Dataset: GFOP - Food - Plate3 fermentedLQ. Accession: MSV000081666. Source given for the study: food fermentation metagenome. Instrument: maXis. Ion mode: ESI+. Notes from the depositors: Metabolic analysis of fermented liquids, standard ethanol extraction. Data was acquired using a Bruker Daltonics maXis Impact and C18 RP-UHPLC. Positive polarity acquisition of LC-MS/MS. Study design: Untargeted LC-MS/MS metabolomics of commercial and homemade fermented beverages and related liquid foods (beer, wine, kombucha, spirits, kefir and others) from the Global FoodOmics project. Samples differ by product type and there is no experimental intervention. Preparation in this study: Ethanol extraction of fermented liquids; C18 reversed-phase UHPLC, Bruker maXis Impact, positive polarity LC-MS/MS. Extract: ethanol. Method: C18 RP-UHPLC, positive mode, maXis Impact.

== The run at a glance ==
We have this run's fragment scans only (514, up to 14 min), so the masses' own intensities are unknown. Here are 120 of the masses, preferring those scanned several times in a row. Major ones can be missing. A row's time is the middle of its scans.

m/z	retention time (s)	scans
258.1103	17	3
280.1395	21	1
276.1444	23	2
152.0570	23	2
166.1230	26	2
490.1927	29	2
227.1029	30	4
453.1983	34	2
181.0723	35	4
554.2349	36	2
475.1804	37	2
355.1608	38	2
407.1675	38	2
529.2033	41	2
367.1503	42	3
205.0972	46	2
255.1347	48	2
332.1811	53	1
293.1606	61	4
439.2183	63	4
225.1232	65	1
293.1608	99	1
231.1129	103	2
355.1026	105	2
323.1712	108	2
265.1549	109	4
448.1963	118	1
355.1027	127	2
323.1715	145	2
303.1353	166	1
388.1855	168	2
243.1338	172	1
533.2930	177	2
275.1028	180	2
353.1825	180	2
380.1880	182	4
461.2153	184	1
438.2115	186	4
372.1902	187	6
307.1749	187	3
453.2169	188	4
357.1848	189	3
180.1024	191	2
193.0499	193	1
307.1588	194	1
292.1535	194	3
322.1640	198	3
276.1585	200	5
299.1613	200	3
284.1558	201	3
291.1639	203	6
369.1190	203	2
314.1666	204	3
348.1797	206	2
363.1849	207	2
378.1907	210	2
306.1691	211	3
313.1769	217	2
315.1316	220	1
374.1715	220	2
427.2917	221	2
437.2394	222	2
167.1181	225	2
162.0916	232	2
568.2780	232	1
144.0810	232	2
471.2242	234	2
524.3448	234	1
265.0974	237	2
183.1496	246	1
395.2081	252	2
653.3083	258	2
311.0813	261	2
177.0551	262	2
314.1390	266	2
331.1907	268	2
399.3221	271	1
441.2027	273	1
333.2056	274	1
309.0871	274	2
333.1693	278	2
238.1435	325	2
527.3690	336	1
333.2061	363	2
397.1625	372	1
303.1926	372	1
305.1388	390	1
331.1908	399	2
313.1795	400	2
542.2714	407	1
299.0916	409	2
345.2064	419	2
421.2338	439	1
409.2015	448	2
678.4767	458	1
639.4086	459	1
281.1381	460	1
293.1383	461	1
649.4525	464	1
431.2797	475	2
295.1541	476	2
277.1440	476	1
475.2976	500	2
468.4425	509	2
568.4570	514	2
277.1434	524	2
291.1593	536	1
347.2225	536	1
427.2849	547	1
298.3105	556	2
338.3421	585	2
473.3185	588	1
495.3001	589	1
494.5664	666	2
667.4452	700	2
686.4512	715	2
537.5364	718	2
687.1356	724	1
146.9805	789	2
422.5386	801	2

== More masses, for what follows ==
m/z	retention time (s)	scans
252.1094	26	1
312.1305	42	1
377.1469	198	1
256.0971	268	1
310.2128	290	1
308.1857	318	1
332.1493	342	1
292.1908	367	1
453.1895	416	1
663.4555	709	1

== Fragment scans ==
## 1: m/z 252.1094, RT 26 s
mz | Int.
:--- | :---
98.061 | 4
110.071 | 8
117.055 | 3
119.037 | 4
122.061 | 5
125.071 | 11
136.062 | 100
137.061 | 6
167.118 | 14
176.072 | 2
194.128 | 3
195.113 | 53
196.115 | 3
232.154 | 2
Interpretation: [M+H]+ of C10H13N5O3; a weak lead is Deoxyadenosine, Nc1ncnc2c1ncn2C1CC(O)C(CO)O1 or something close to it.
Structure candidates for C10H13N5O3 [M+H]+, most likely first: 0.40 Deoxyadenosine, Nc1ncnc2c1ncn2C1CC(O)C(CO)O1; 0.06 5'-deoxyadenosine, CC1OC(n2cnc3c(N)ncnc32)C(O)C1O; 0.05 cordycepin, Nc1ncnc2c1ncn2C1OC(CO)CC1O; 0.49 not listed
Peak assignments: 98.061 C5H8NO+; 110.071 C5H8N3+; 122.061 C7H8NO+; 125.071 C6H9N2O+; 136.062 C5H6N5+

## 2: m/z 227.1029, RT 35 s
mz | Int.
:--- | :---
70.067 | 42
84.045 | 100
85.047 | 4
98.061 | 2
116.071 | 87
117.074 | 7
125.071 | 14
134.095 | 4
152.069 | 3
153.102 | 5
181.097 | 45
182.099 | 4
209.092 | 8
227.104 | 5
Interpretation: [M+H]+, C10H14N2O4, O=C1CCC(C(=O)N2CCCC2C(=O)O)N1, PyroGlu-Pro [level 2] Regioisomers cannot be ruled out by MS2.
Peak assignments: 84.045 C4H6NO+ (*C1CCC(=O)N1); 98.061 C5H8NO+; 116.071 C5H10NO2+; 181.097 C9H13N2O2+ (loss of CH2O2); 209.092 C10H13N2O3+ (loss of H2O)

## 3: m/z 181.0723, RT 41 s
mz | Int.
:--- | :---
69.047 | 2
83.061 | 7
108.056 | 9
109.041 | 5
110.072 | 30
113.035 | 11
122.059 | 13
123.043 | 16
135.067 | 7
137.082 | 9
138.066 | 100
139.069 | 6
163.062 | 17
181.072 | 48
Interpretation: Neutral formula C7H8N4O2 ([M+H]+); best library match Theobromine, SMILES Cn1cnc2c1c(=O)[nH]c(=O)n2C. Stereochemistry is not determined.
Peak assignments: 83.061 C4H7N2+ (loss of C3H2N2O2); 108.056 C5H6N3+ (loss of C2H3NO2); 109.041 C5H5N2O+ (loss of C2H4N2O); 110.072 C5H8N3+ (loss of C2HNO2); 113.035 C4H5N2O2+ (loss of C3H4N2); 122.059 C5H6N4+•; 123.043 C5H5N3O+•; 135.067 C6H7N4+ (loss of CH2O2); 137.082 C6H9N4+ (loss of CO2); 138.066 C6H8N3O+ (loss of HNCO); 163.062 C7H7N4O+ (loss of H2O); 181.072 C7H9N4O2+ (precursor)

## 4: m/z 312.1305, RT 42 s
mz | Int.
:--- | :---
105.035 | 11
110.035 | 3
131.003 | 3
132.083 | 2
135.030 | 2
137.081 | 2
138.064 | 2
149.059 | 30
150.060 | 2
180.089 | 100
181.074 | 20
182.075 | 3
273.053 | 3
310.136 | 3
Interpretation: [M+H]+ of C12H17N5O5; best candidate, uncertain: N2,N2-Dimethylguanosine, CN(C)c1nc2c(ncn2C2OC(CO)C(O)C2O)c(=O)[nH]1.
Structure candidates for C12H17N5O5 [M+H]+, most likely first: 0.64 N2,N2-Dimethylguanosine, CN(C)c1nc2c(ncn2C2OC(CO)C(O)C2O)c(=O)[nH]1; 0.36 not listed
Peak assignments: 105.035 C7H5O+; 149.059 C9H9O2+; 180.089 C7H10N5O+; 181.074 C9H11NO3+•

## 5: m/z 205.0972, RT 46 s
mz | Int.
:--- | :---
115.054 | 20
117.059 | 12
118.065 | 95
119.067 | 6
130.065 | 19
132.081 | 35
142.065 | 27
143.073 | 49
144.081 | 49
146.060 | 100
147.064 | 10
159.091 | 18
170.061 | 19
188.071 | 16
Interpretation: [M+H]+, C11H12N2O2, NC(Cc1c[nH]c2ccccc12)C(=O)O, Tryptophan [level 2].
Peak assignments: 115.054 C9H7+ (loss of C2H6N2O2); 118.065 C8H8N+ (*c1c[nH]c2ccccc12); 130.065 C9H8N+ indolylmethyl (quinolinium); 132.081 C9H10N+ (*Cc1c[nH]c2ccccc12); 142.065 C10H8N+ (loss of CH5NO2); 143.073 C10H9N+•; 144.081 C10H10N+ (loss of CH3NO2); 146.060 C9H8NO+ (loss of C2H5NO); 159.091 C10H11N2+ tryptophan immonium; 170.061 C11H8NO+ (loss of H2O + NH3); 188.071 C11H10NO2+ (loss of NH3)

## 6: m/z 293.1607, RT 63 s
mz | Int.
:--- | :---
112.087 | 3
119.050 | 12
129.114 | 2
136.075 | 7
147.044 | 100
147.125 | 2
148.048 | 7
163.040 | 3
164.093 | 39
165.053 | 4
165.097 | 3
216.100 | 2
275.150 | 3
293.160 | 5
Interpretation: [M+H]+ of C14H20N4O3; best candidate, uncertain: N=C(N)NCC(O)CCNC(=O)C=Cc1ccc(O)cc1.
Structure candidates for C14H20N4O3 [M+H]+, most likely first: 0.54 N=C(N)NCC(O)CCNC(=O)C=Cc1ccc(O)cc1; 0.03 NC(N)=NCCC(O)CNC(=O)C=Cc1ccc(O)cc1; 0.43 not listed
Peak assignments: 119.050 C8H7O+; 147.044 C9H7O2+; 293.160 C14H21N4O3+ (precursor)

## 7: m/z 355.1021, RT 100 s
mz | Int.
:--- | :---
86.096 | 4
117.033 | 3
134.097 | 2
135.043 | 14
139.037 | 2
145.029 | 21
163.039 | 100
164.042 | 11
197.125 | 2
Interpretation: Putatively Chlorogenic Acid (C16H18O9, [M+H]+): O=C(C=Cc1ccc(O)c(O)c1)OC1CC(O)(C(=O)O)CC(O)C1O The spectrum does not separate it from Cryptochlorogenic acid (O=C(C=Cc1ccc(O)c(O)c1)OC1C(O)CC(O)(C(=O)O)CC1O).
Peak assignments: 117.033 C8H5O+; 145.029 C9H5O2+; 163.039 C9H7O3+

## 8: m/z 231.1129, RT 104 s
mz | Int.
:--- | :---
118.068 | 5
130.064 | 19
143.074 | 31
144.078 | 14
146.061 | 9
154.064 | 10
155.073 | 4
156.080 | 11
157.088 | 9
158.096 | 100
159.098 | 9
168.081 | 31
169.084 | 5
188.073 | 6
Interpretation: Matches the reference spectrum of Tetrahydroharman-3-carboxylic acid. Formula C13H14N2O2, ion [M+H]+, structure CC1NC(C(=O)O)Cc2c1[nH]c1ccccc21. No standard was run, so an isomer is possible.
Peak assignments: 143.074 C10H9N+•; 146.061 C9H8NO+ (loss of C4H7NO); 156.080 C11H10N+ (loss of C2H5NO2); 158.096 C11H12N+ (loss of C2H3NO2); 168.081 C12H10N+ (loss of CH5NO2)

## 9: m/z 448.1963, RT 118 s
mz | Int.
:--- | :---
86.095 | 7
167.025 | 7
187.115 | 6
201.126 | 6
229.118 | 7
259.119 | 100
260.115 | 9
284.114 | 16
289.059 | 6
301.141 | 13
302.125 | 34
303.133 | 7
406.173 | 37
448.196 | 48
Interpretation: [M+H]+ of C19H25N7O6; best candidate, uncertain: NC1=NC2NCC(CNc3ccc(C(=O)NC(CCC(=O)O)C(=O)O)cc3)NC2C(=O)N1.
Structure candidates for C19H25N7O6 [M+H]+, most likely first: 0.55 NC1=NC2NCC(CNc3ccc(C(=O)NC(CCC(=O)O)C(=O)O)cc3)NC2C(=O)N1; 0.45 not listed
Peak assignments: 229.118 C10H17N2O4+; 260.115 C12H14N5O2+; 301.141 C14H17N6O2+; 302.125 C14H16N5O3+; 406.173 C18H24N5O6+ (loss of CH2N2); 448.196 C19H26N7O6+ (precursor)

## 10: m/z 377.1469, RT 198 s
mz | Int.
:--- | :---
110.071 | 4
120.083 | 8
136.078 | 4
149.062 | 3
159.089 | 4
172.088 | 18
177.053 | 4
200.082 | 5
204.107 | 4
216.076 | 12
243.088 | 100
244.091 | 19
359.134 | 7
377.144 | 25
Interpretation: C17H20N4O6, seen as [M+H]+; assigned to Riboflavin, Cc1cc2nc3c(=O)[nH]c(=O)nc-3n(CC(O)C(O)C(O)CO)c2cc1C.
Structure candidates for C17H20N4O6 [M+H]+, most likely first: 0.91 Riboflavin, Cc1cc2nc3c(=O)[nH]c(=O)nc-3n(CC(O)C(O)C(O)CO)c2cc1C; 0.09 not listed
Peak assignments: 110.071 C5H8N3+; 159.089 C5H11N4O2+; 200.082 C11H10N3O+; 216.076 C11H10N3O2+; 243.088 C12H11N4O2+ (*n1c2nc(=O)[nH]c(=O)c-2nc2cc(C)c(C)cc21); 377.144 C17H21N4O6+ (precursor)

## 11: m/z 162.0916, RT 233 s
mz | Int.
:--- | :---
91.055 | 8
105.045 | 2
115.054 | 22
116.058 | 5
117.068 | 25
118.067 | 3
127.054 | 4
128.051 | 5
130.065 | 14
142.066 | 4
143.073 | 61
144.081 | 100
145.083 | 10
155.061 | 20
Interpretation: [M+H]+ of C10H11NO, probably Indole-3-ethanol, OCCc1c[nH]c2ccccc12.
Structure candidates for C10H11NO [M+H]+, most likely first: 0.77 Indole-3-ethanol, OCCc1c[nH]c2ccccc12; 0.23 not listed
Peak assignments: 91.055 C7H7+ (loss of C3H5NO); 115.054 C9H7+ (loss of CH5NO); 130.065 C9H8N+ indolylmethyl (quinolinium); 143.073 C10H9N+•; 144.081 C10H10N+ (loss of H2O)

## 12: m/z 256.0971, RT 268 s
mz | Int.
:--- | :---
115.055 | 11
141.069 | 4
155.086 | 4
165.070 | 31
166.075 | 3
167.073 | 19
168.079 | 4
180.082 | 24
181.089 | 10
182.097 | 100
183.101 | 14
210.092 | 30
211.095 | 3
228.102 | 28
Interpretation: [M+H]+ of C15H13NO3; best candidate, uncertain: O=Cc1ccc2n1C(Cc1ccccc1)C(=O)OC2.
Structure candidates for C15H13NO3 [M+H]+, most likely first: 0.63 O=Cc1ccc2n1C(Cc1ccccc1)C(=O)OC2; 0.04 O=C(O)Cc1cc2c([nH]1)C(=O)c1ccccc1CC2; 0.33 not listed
Peak assignments: 115.055 C9H7+; 155.086 C12H11+; 165.070 C13H9+ (loss of C2H5NO3); 167.073 C12H9N+•; 180.082 C13H10N+ (loss of C2H4O3); 182.097 C13H12N+ (loss of C2H2O3); 210.092 C14H12NO+ (loss of CH2O2); 228.102 C14H14NO2+ (loss of CO)

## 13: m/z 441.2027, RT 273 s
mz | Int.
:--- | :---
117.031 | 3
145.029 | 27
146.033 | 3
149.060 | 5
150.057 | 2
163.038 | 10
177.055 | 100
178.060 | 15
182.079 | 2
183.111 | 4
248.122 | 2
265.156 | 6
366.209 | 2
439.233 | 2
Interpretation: [M+H]+ of C24H28N2O6, probably Diferuloyl putrescine, COc1cc(C=CC(=O)NCCCCNC(=O)C=Cc2ccc(O)c(OC)c2)ccc1O.
Structure candidates for C24H28N2O6 [M+H]+, most likely first: 0.83 Diferuloyl putrescine, COc1cc(C=CC(=O)NCCCCNC(=O)C=Cc2ccc(O)c(OC)c2)ccc1O; 0.17 not listed
Peak assignments: 145.029 C9H5O2+; 149.060 C9H9O2+ (*C=Cc1ccc(O)c(OC)c1); 177.055 C10H9O3+ feruloyl acylium

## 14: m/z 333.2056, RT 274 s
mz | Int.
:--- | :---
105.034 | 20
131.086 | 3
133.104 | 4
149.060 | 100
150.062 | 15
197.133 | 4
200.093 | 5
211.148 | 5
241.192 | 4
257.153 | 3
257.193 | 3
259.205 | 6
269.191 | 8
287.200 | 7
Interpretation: [M+H]+ of C20H28O4; a weak lead is Carnosic acid, CC(C)c1cc2c(c(O)c1O)C1(C(=O)O)CCCC(C)(C)C1CC2 or something close to it.
Structure candidates for C20H28O4 [M+H]+, most likely first: 0.46 Carnosic acid, CC(C)c1cc2c(c(O)c1O)C1(C(=O)O)CCCC(C)(C)C1CC2; 0.05 CC(C)c1cc(C=O)c(C2(C)CCCC(C)(C)C2C(=O)O)cc1O; 0.49 not listed
Peak assignments: 105.034 C7H5O+; 149.060 C9H9O2+; 197.133 C15H17+; 211.148 C16H19+; 269.191 C19H25O+ (loss of CH2O2 + H2O); 287.200 C19H27O2+ (loss of CH2O2)

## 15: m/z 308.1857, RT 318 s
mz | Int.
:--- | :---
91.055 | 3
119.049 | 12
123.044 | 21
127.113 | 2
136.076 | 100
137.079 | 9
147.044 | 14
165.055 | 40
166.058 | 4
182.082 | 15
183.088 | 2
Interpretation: [M+H]+ of Tyr-C8:0 (C17H25NO4); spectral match. CCCCCCCC(=O)NC(Cc1ccc(O)cc1)C(=O)O Stereochemistry is not determined.
Peak assignments: 119.049 C8H7O+; 123.044 C7H7O2+; 127.113 C8H15O+ (*C(=O)CCCCCCC); 136.076 C8H10NO+ tyrosine immonium; 147.044 C9H7O2+; 165.055 C9H9O3+ (*C(Cc1ccc(O)cc1)C(=O)O); 182.082 C9H12NO3+ (*NC(Cc1ccc(O)cc1)C(=O)O)

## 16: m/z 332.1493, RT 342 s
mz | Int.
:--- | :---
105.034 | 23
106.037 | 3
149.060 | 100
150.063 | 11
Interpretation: Likely Diethylene glycol dibenzoate, O=C(OCCOCCOC(=O)c1ccccc1)c1ccccc1 or a close isomer (C18H18O5, [M+NH4]+).
Structure candidates for C18H18O5 [M+NH4]+, most likely first: 0.49 Diethylene glycol dibenzoate, O=C(OCCOCCOC(=O)c1ccccc1)c1ccccc1; 0.51 not listed
Peak assignments: 105.034 C7H5O+; 149.060 C9H9O2+

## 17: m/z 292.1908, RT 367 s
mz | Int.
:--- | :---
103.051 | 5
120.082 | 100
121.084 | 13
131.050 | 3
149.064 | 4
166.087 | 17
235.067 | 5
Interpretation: Putatively Phe-C8:0 (C17H25NO3, [M+H]+): C(CCCCCC)C(=O)NC(Cc1ccccc1)C(=O)O Isomers are not excluded.
Peak assignments: 120.082 C8H10N+ phenylalanine immonium; 131.050 C9H7O+; 166.087 C9H12NO2+ (*NC(Cc1ccccc1)C(=O)O)

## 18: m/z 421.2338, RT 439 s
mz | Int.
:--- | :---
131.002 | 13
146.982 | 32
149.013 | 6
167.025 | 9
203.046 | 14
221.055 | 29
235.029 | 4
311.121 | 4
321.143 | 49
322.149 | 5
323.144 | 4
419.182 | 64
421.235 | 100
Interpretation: C18H39O7P, seen as [M+Na]+; assigned to Tri(butoxyethyl)phosphate, CCCCOCCOP(=O)(OCCOCCCC)OCCOCCCC. Class: Organic phosphoric acids and derivatives.
Structure candidates for C18H39O7P [M+Na]+, most likely first: 0.91 Tri(butoxyethyl)phosphate, CCCCOCCOP(=O)(OCCOCCCC)OCCOCCCC; 0.09 not listed
Peak assignments: 146.982 C2H5NaO4P+; 203.046 C6H13NaO4P+; 221.055 C6H15NaO5P+; 321.143 C12H27NaO6P+; 421.235 C18H39NaO7P+ (precursor)

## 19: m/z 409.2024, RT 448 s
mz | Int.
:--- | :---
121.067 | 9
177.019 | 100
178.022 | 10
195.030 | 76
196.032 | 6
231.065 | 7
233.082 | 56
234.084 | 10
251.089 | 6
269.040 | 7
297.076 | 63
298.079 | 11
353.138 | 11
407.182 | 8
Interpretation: [M+H]+ of C25H28O5, probably 6,8-Diprenylnaringenin, CC(C)=CCc1c(O)c(CC=C(C)C)c2c(c1O)C(=O)CC(c1ccc(O)cc1)O2.
Structure candidates for C25H28O5 [M+H]+, most likely first: 0.71 6,8-Diprenylnaringenin, CC(C)=CCc1c(O)c(CC=C(C)C)c2c(c1O)C(=O)CC(c1ccc(O)cc1)O2; 0.06 CC(C)=CCc1c(O)c(CC=C(C)C)c2c(c1O)C(=O)C(c1ccc(O)cc1)CO2; 0.23 not listed
Peak assignments: 177.019 C9H5O4+; 195.030 C9H7O5+; 231.065 C13H11O4+; 233.082 C13H13O4+; 297.076 C17H13O5+

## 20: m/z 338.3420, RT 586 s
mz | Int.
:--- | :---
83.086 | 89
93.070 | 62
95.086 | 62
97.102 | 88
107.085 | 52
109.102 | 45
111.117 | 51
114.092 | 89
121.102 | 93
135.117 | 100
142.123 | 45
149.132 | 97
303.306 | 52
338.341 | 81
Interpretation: A weak lead: FA 22:1 amide, C22H43NO, [M+H]+.
Peak assignments: 83.086 C6H11+; 93.070 C7H9+; 95.086 C7H11+; 97.102 C7H13+; 107.085 C8H11+; 109.102 C8H13+; 111.117 C8H15+; 114.092 C6H12NO+; 121.102 C9H13+; 135.117 C10H15+; 142.123 C8H16NO+; 149.132 C11H17+; 303.306 C22H39+ (loss of H2O + NH3); 338.341 C22H44NO+ (precursor)

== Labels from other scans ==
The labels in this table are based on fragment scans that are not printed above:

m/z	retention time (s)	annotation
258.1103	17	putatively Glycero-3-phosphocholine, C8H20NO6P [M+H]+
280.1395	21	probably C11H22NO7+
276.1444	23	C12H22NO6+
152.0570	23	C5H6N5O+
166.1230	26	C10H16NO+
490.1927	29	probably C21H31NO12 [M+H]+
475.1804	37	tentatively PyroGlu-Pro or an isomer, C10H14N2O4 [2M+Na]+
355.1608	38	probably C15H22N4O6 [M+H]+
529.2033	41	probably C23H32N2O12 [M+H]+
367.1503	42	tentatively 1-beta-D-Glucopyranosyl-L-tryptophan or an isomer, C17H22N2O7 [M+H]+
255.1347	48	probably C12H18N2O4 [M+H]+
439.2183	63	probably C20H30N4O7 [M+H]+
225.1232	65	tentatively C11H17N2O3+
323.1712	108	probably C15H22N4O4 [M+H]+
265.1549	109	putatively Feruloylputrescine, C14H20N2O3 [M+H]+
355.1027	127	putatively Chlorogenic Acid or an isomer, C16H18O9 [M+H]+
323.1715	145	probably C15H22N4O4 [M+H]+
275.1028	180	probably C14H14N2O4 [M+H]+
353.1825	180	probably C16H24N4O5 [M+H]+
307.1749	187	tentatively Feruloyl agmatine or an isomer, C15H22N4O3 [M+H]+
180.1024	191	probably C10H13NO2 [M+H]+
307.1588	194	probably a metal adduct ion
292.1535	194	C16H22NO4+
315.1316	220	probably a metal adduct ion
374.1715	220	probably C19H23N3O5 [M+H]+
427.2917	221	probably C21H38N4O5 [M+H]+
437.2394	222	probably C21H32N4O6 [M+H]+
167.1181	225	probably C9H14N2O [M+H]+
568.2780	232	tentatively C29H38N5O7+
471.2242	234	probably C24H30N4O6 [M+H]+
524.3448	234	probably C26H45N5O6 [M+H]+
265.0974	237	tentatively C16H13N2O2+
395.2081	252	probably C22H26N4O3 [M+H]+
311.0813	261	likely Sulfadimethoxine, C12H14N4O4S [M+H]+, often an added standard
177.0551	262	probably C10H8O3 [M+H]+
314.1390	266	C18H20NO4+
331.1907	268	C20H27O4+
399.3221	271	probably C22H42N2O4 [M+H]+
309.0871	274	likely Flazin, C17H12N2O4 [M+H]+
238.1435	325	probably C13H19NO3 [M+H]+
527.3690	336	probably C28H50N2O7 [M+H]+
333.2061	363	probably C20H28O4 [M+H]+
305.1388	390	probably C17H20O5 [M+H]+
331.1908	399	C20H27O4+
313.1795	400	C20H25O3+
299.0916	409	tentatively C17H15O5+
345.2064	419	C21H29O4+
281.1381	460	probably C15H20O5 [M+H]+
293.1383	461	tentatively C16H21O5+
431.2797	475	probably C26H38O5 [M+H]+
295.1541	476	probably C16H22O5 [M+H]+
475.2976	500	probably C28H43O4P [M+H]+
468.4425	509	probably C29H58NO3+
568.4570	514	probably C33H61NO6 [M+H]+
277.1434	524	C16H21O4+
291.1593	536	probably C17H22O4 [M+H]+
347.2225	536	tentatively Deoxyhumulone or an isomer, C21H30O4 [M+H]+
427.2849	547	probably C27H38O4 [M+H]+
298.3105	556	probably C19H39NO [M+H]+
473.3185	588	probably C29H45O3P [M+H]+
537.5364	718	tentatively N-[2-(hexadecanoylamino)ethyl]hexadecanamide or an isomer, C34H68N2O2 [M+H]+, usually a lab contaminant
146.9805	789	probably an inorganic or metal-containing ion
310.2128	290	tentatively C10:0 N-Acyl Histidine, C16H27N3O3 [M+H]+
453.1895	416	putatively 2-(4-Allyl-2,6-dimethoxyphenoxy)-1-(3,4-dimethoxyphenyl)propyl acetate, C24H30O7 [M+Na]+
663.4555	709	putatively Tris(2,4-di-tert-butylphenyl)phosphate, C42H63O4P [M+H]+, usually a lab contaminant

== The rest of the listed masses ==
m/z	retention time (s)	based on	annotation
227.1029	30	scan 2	putatively PyroGlu-Pro, C10H14N2O4 [M+H]+
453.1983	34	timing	probably [2M+H]+ of the molecule that gives 227.1029 (putatively PyroGlu-Pro)
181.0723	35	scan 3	putatively Theobromine, C7H8N4O2 [M+H]+
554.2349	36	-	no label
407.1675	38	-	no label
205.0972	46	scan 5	putatively Tryptophan, C11H12N2O2 [M+H]+
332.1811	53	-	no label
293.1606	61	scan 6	tentatively N=C(N)NCC(O)CCNC(=O)C=Cc1ccc(O)cc1, C14H20N4O3 [M+H]+
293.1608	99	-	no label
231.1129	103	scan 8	putatively Tetrahydroharman-3-carboxylic acid, C13H14N2O2 [M+H]+
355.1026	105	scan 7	putatively Chlorogenic Acid or an isomer, C16H18O9 [M+H]+
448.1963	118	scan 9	tentatively NC1=NC2NCC(CNc3ccc(C(=O)NC(CCC(=O)O)C(=O)O)cc3)NC2C(=O)N1, C19H25N7O6 [M+H]+
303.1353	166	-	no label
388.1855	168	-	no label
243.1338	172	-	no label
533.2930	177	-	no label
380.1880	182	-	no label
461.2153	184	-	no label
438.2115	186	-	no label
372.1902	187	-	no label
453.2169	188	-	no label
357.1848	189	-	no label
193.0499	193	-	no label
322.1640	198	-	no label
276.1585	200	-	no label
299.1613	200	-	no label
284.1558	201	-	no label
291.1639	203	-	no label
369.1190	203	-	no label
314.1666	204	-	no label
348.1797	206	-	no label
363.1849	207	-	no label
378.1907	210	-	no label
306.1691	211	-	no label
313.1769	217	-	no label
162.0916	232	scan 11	likely Indole-3-ethanol, C10H11NO [M+H]+
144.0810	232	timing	probably [M+H-H2O]+ of the molecule that gives 162.0916 (likely Indole-3-ethanol)
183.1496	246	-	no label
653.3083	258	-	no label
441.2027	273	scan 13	likely Diferuloyl putrescine, C24H28N2O6 [M+H]+
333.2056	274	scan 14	tentatively Carnosic acid or an isomer, C20H28O4 [M+H]+
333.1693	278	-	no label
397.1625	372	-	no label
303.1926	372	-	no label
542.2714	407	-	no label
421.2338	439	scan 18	Tri(butoxyethyl)phosphate, C18H39O7P [M+Na]+, usually a lab contaminant
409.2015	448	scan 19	likely 6,8-Diprenylnaringenin, C25H28O5 [M+H]+
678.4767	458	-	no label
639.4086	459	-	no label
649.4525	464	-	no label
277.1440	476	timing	probably [M+H-H2O]+ of the molecule that gives 295.1541 (C16H22O5)
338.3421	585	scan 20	tentatively FA 22:1 amide, C22H43NO [M+H]+, usually a lab contaminant
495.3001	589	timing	probably [M+Na]+ of the molecule that gives 473.3185 (C29H45O3P)
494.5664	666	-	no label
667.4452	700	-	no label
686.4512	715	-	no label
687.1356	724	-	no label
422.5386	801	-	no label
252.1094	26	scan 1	tentatively Deoxyadenosine or an isomer, C10H13N5O3 [M+H]+
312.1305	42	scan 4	tentatively N2,N2-Dimethylguanosine, C12H17N5O5 [M+H]+
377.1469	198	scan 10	Riboflavin, C17H20N4O6 [M+H]+
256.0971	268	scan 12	tentatively O=Cc1ccc2n1C(Cc1ccccc1)C(=O)OC2, C15H13NO3 [M+H]+
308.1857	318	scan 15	putatively Tyr-C8:0, C17H25NO4 [M+H]+
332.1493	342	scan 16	likely Diethylene glycol dibenzoate or an isomer, C18H18O5 [M+NH4]+, usually a lab contaminant
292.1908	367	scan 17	putatively Phe-C8:0, C17H25NO3 [M+H]+

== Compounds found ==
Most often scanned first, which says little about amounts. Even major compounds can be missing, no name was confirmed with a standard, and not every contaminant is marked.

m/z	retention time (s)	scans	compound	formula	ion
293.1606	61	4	tentatively N=C(N)NCC(O)CCNC(=O)C=Cc1ccc(O)cc1	C14H20N4O3	[M+H]+
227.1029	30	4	putatively PyroGlu-Pro	C10H14N2O4	[M+H]+
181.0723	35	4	putatively Theobromine	C7H8N4O2	[M+H]+
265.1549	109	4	putatively Feruloylputrescine	C14H20N2O3	[M+H]+
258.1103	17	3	putatively Glycero-3-phosphocholine	C8H20NO6P	[M+H]+
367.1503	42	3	tentatively 1-beta-D-Glucopyranosyl-L-tryptophan or an isomer	C17H22N2O7	[M+H]+
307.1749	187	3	tentatively Feruloyl agmatine or an isomer	C15H22N4O3	[M+H]+
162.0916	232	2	likely Indole-3-ethanol	C10H11NO	[M+H]+
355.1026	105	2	putatively Chlorogenic Acid or an isomer	C16H18O9	[M+H]+
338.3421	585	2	tentatively FA 22:1 amide, usually a lab contaminant	C22H43NO	[M+H]+
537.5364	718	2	tentatively N-[2-(hexadecanoylamino)ethyl]hexadecanamide or an isomer, usually a lab contaminant	C34H68N2O2	[M+H]+
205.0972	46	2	putatively Tryptophan	C11H12N2O2	[M+H]+
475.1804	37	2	tentatively PyroGlu-Pro or an isomer	C10H14N2O4	[2M+Na]+
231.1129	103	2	putatively Tetrahydroharman-3-carboxylic acid	C13H14N2O2	[M+H]+
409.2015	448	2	likely 6,8-Diprenylnaringenin	C25H28O5	[M+H]+
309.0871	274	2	likely Flazin	C17H12N2O4	[M+H]+
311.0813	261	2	likely Sulfadimethoxine, often an added standard	C12H14N4O4S	[M+H]+
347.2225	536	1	tentatively Deoxyhumulone or an isomer	C21H30O4	[M+H]+
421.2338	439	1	Tri(butoxyethyl)phosphate, usually a lab contaminant	C18H39O7P	[M+Na]+
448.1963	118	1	tentatively NC1=NC2NCC(CNc3ccc(C(=O)NC(CCC(=O)O)C(=O)O)cc3)NC2C(=O)N1	C19H25N7O6	[M+H]+
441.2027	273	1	likely Diferuloyl putrescine	C24H28N2O6	[M+H]+
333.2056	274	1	tentatively Carnosic acid or an isomer	C20H28O4	[M+H]+
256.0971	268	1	tentatively O=Cc1ccc2n1C(Cc1ccccc1)C(=O)OC2	C15H13NO3	[M+H]+
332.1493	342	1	likely Diethylene glycol dibenzoate or an isomer, usually a lab contaminant	C18H18O5	[M+NH4]+
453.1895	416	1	putatively 2-(4-Allyl-2,6-dimethoxyphenoxy)-1-(3,4-dimethoxyphenyl)propyl acetate	C24H30O7	[M+Na]+
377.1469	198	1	Riboflavin	C17H20N4O6	[M+H]+
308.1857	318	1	putatively Tyr-C8:0	C17H25NO4	[M+H]+
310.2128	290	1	tentatively C10:0 N-Acyl Histidine	C16H27N3O3	[M+H]+
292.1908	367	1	putatively Phe-C8:0	C17H25NO3	[M+H]+
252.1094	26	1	tentatively Deoxyadenosine or an isomer	C10H13N5O3	[M+H]+
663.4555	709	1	putatively Tris(2,4-di-tert-butylphenyl)phosphate, usually a lab contaminant	C42H63O4P	[M+H]+
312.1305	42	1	tentatively N2,N2-Dimethylguanosine	C12H17N5O5	[M+H]+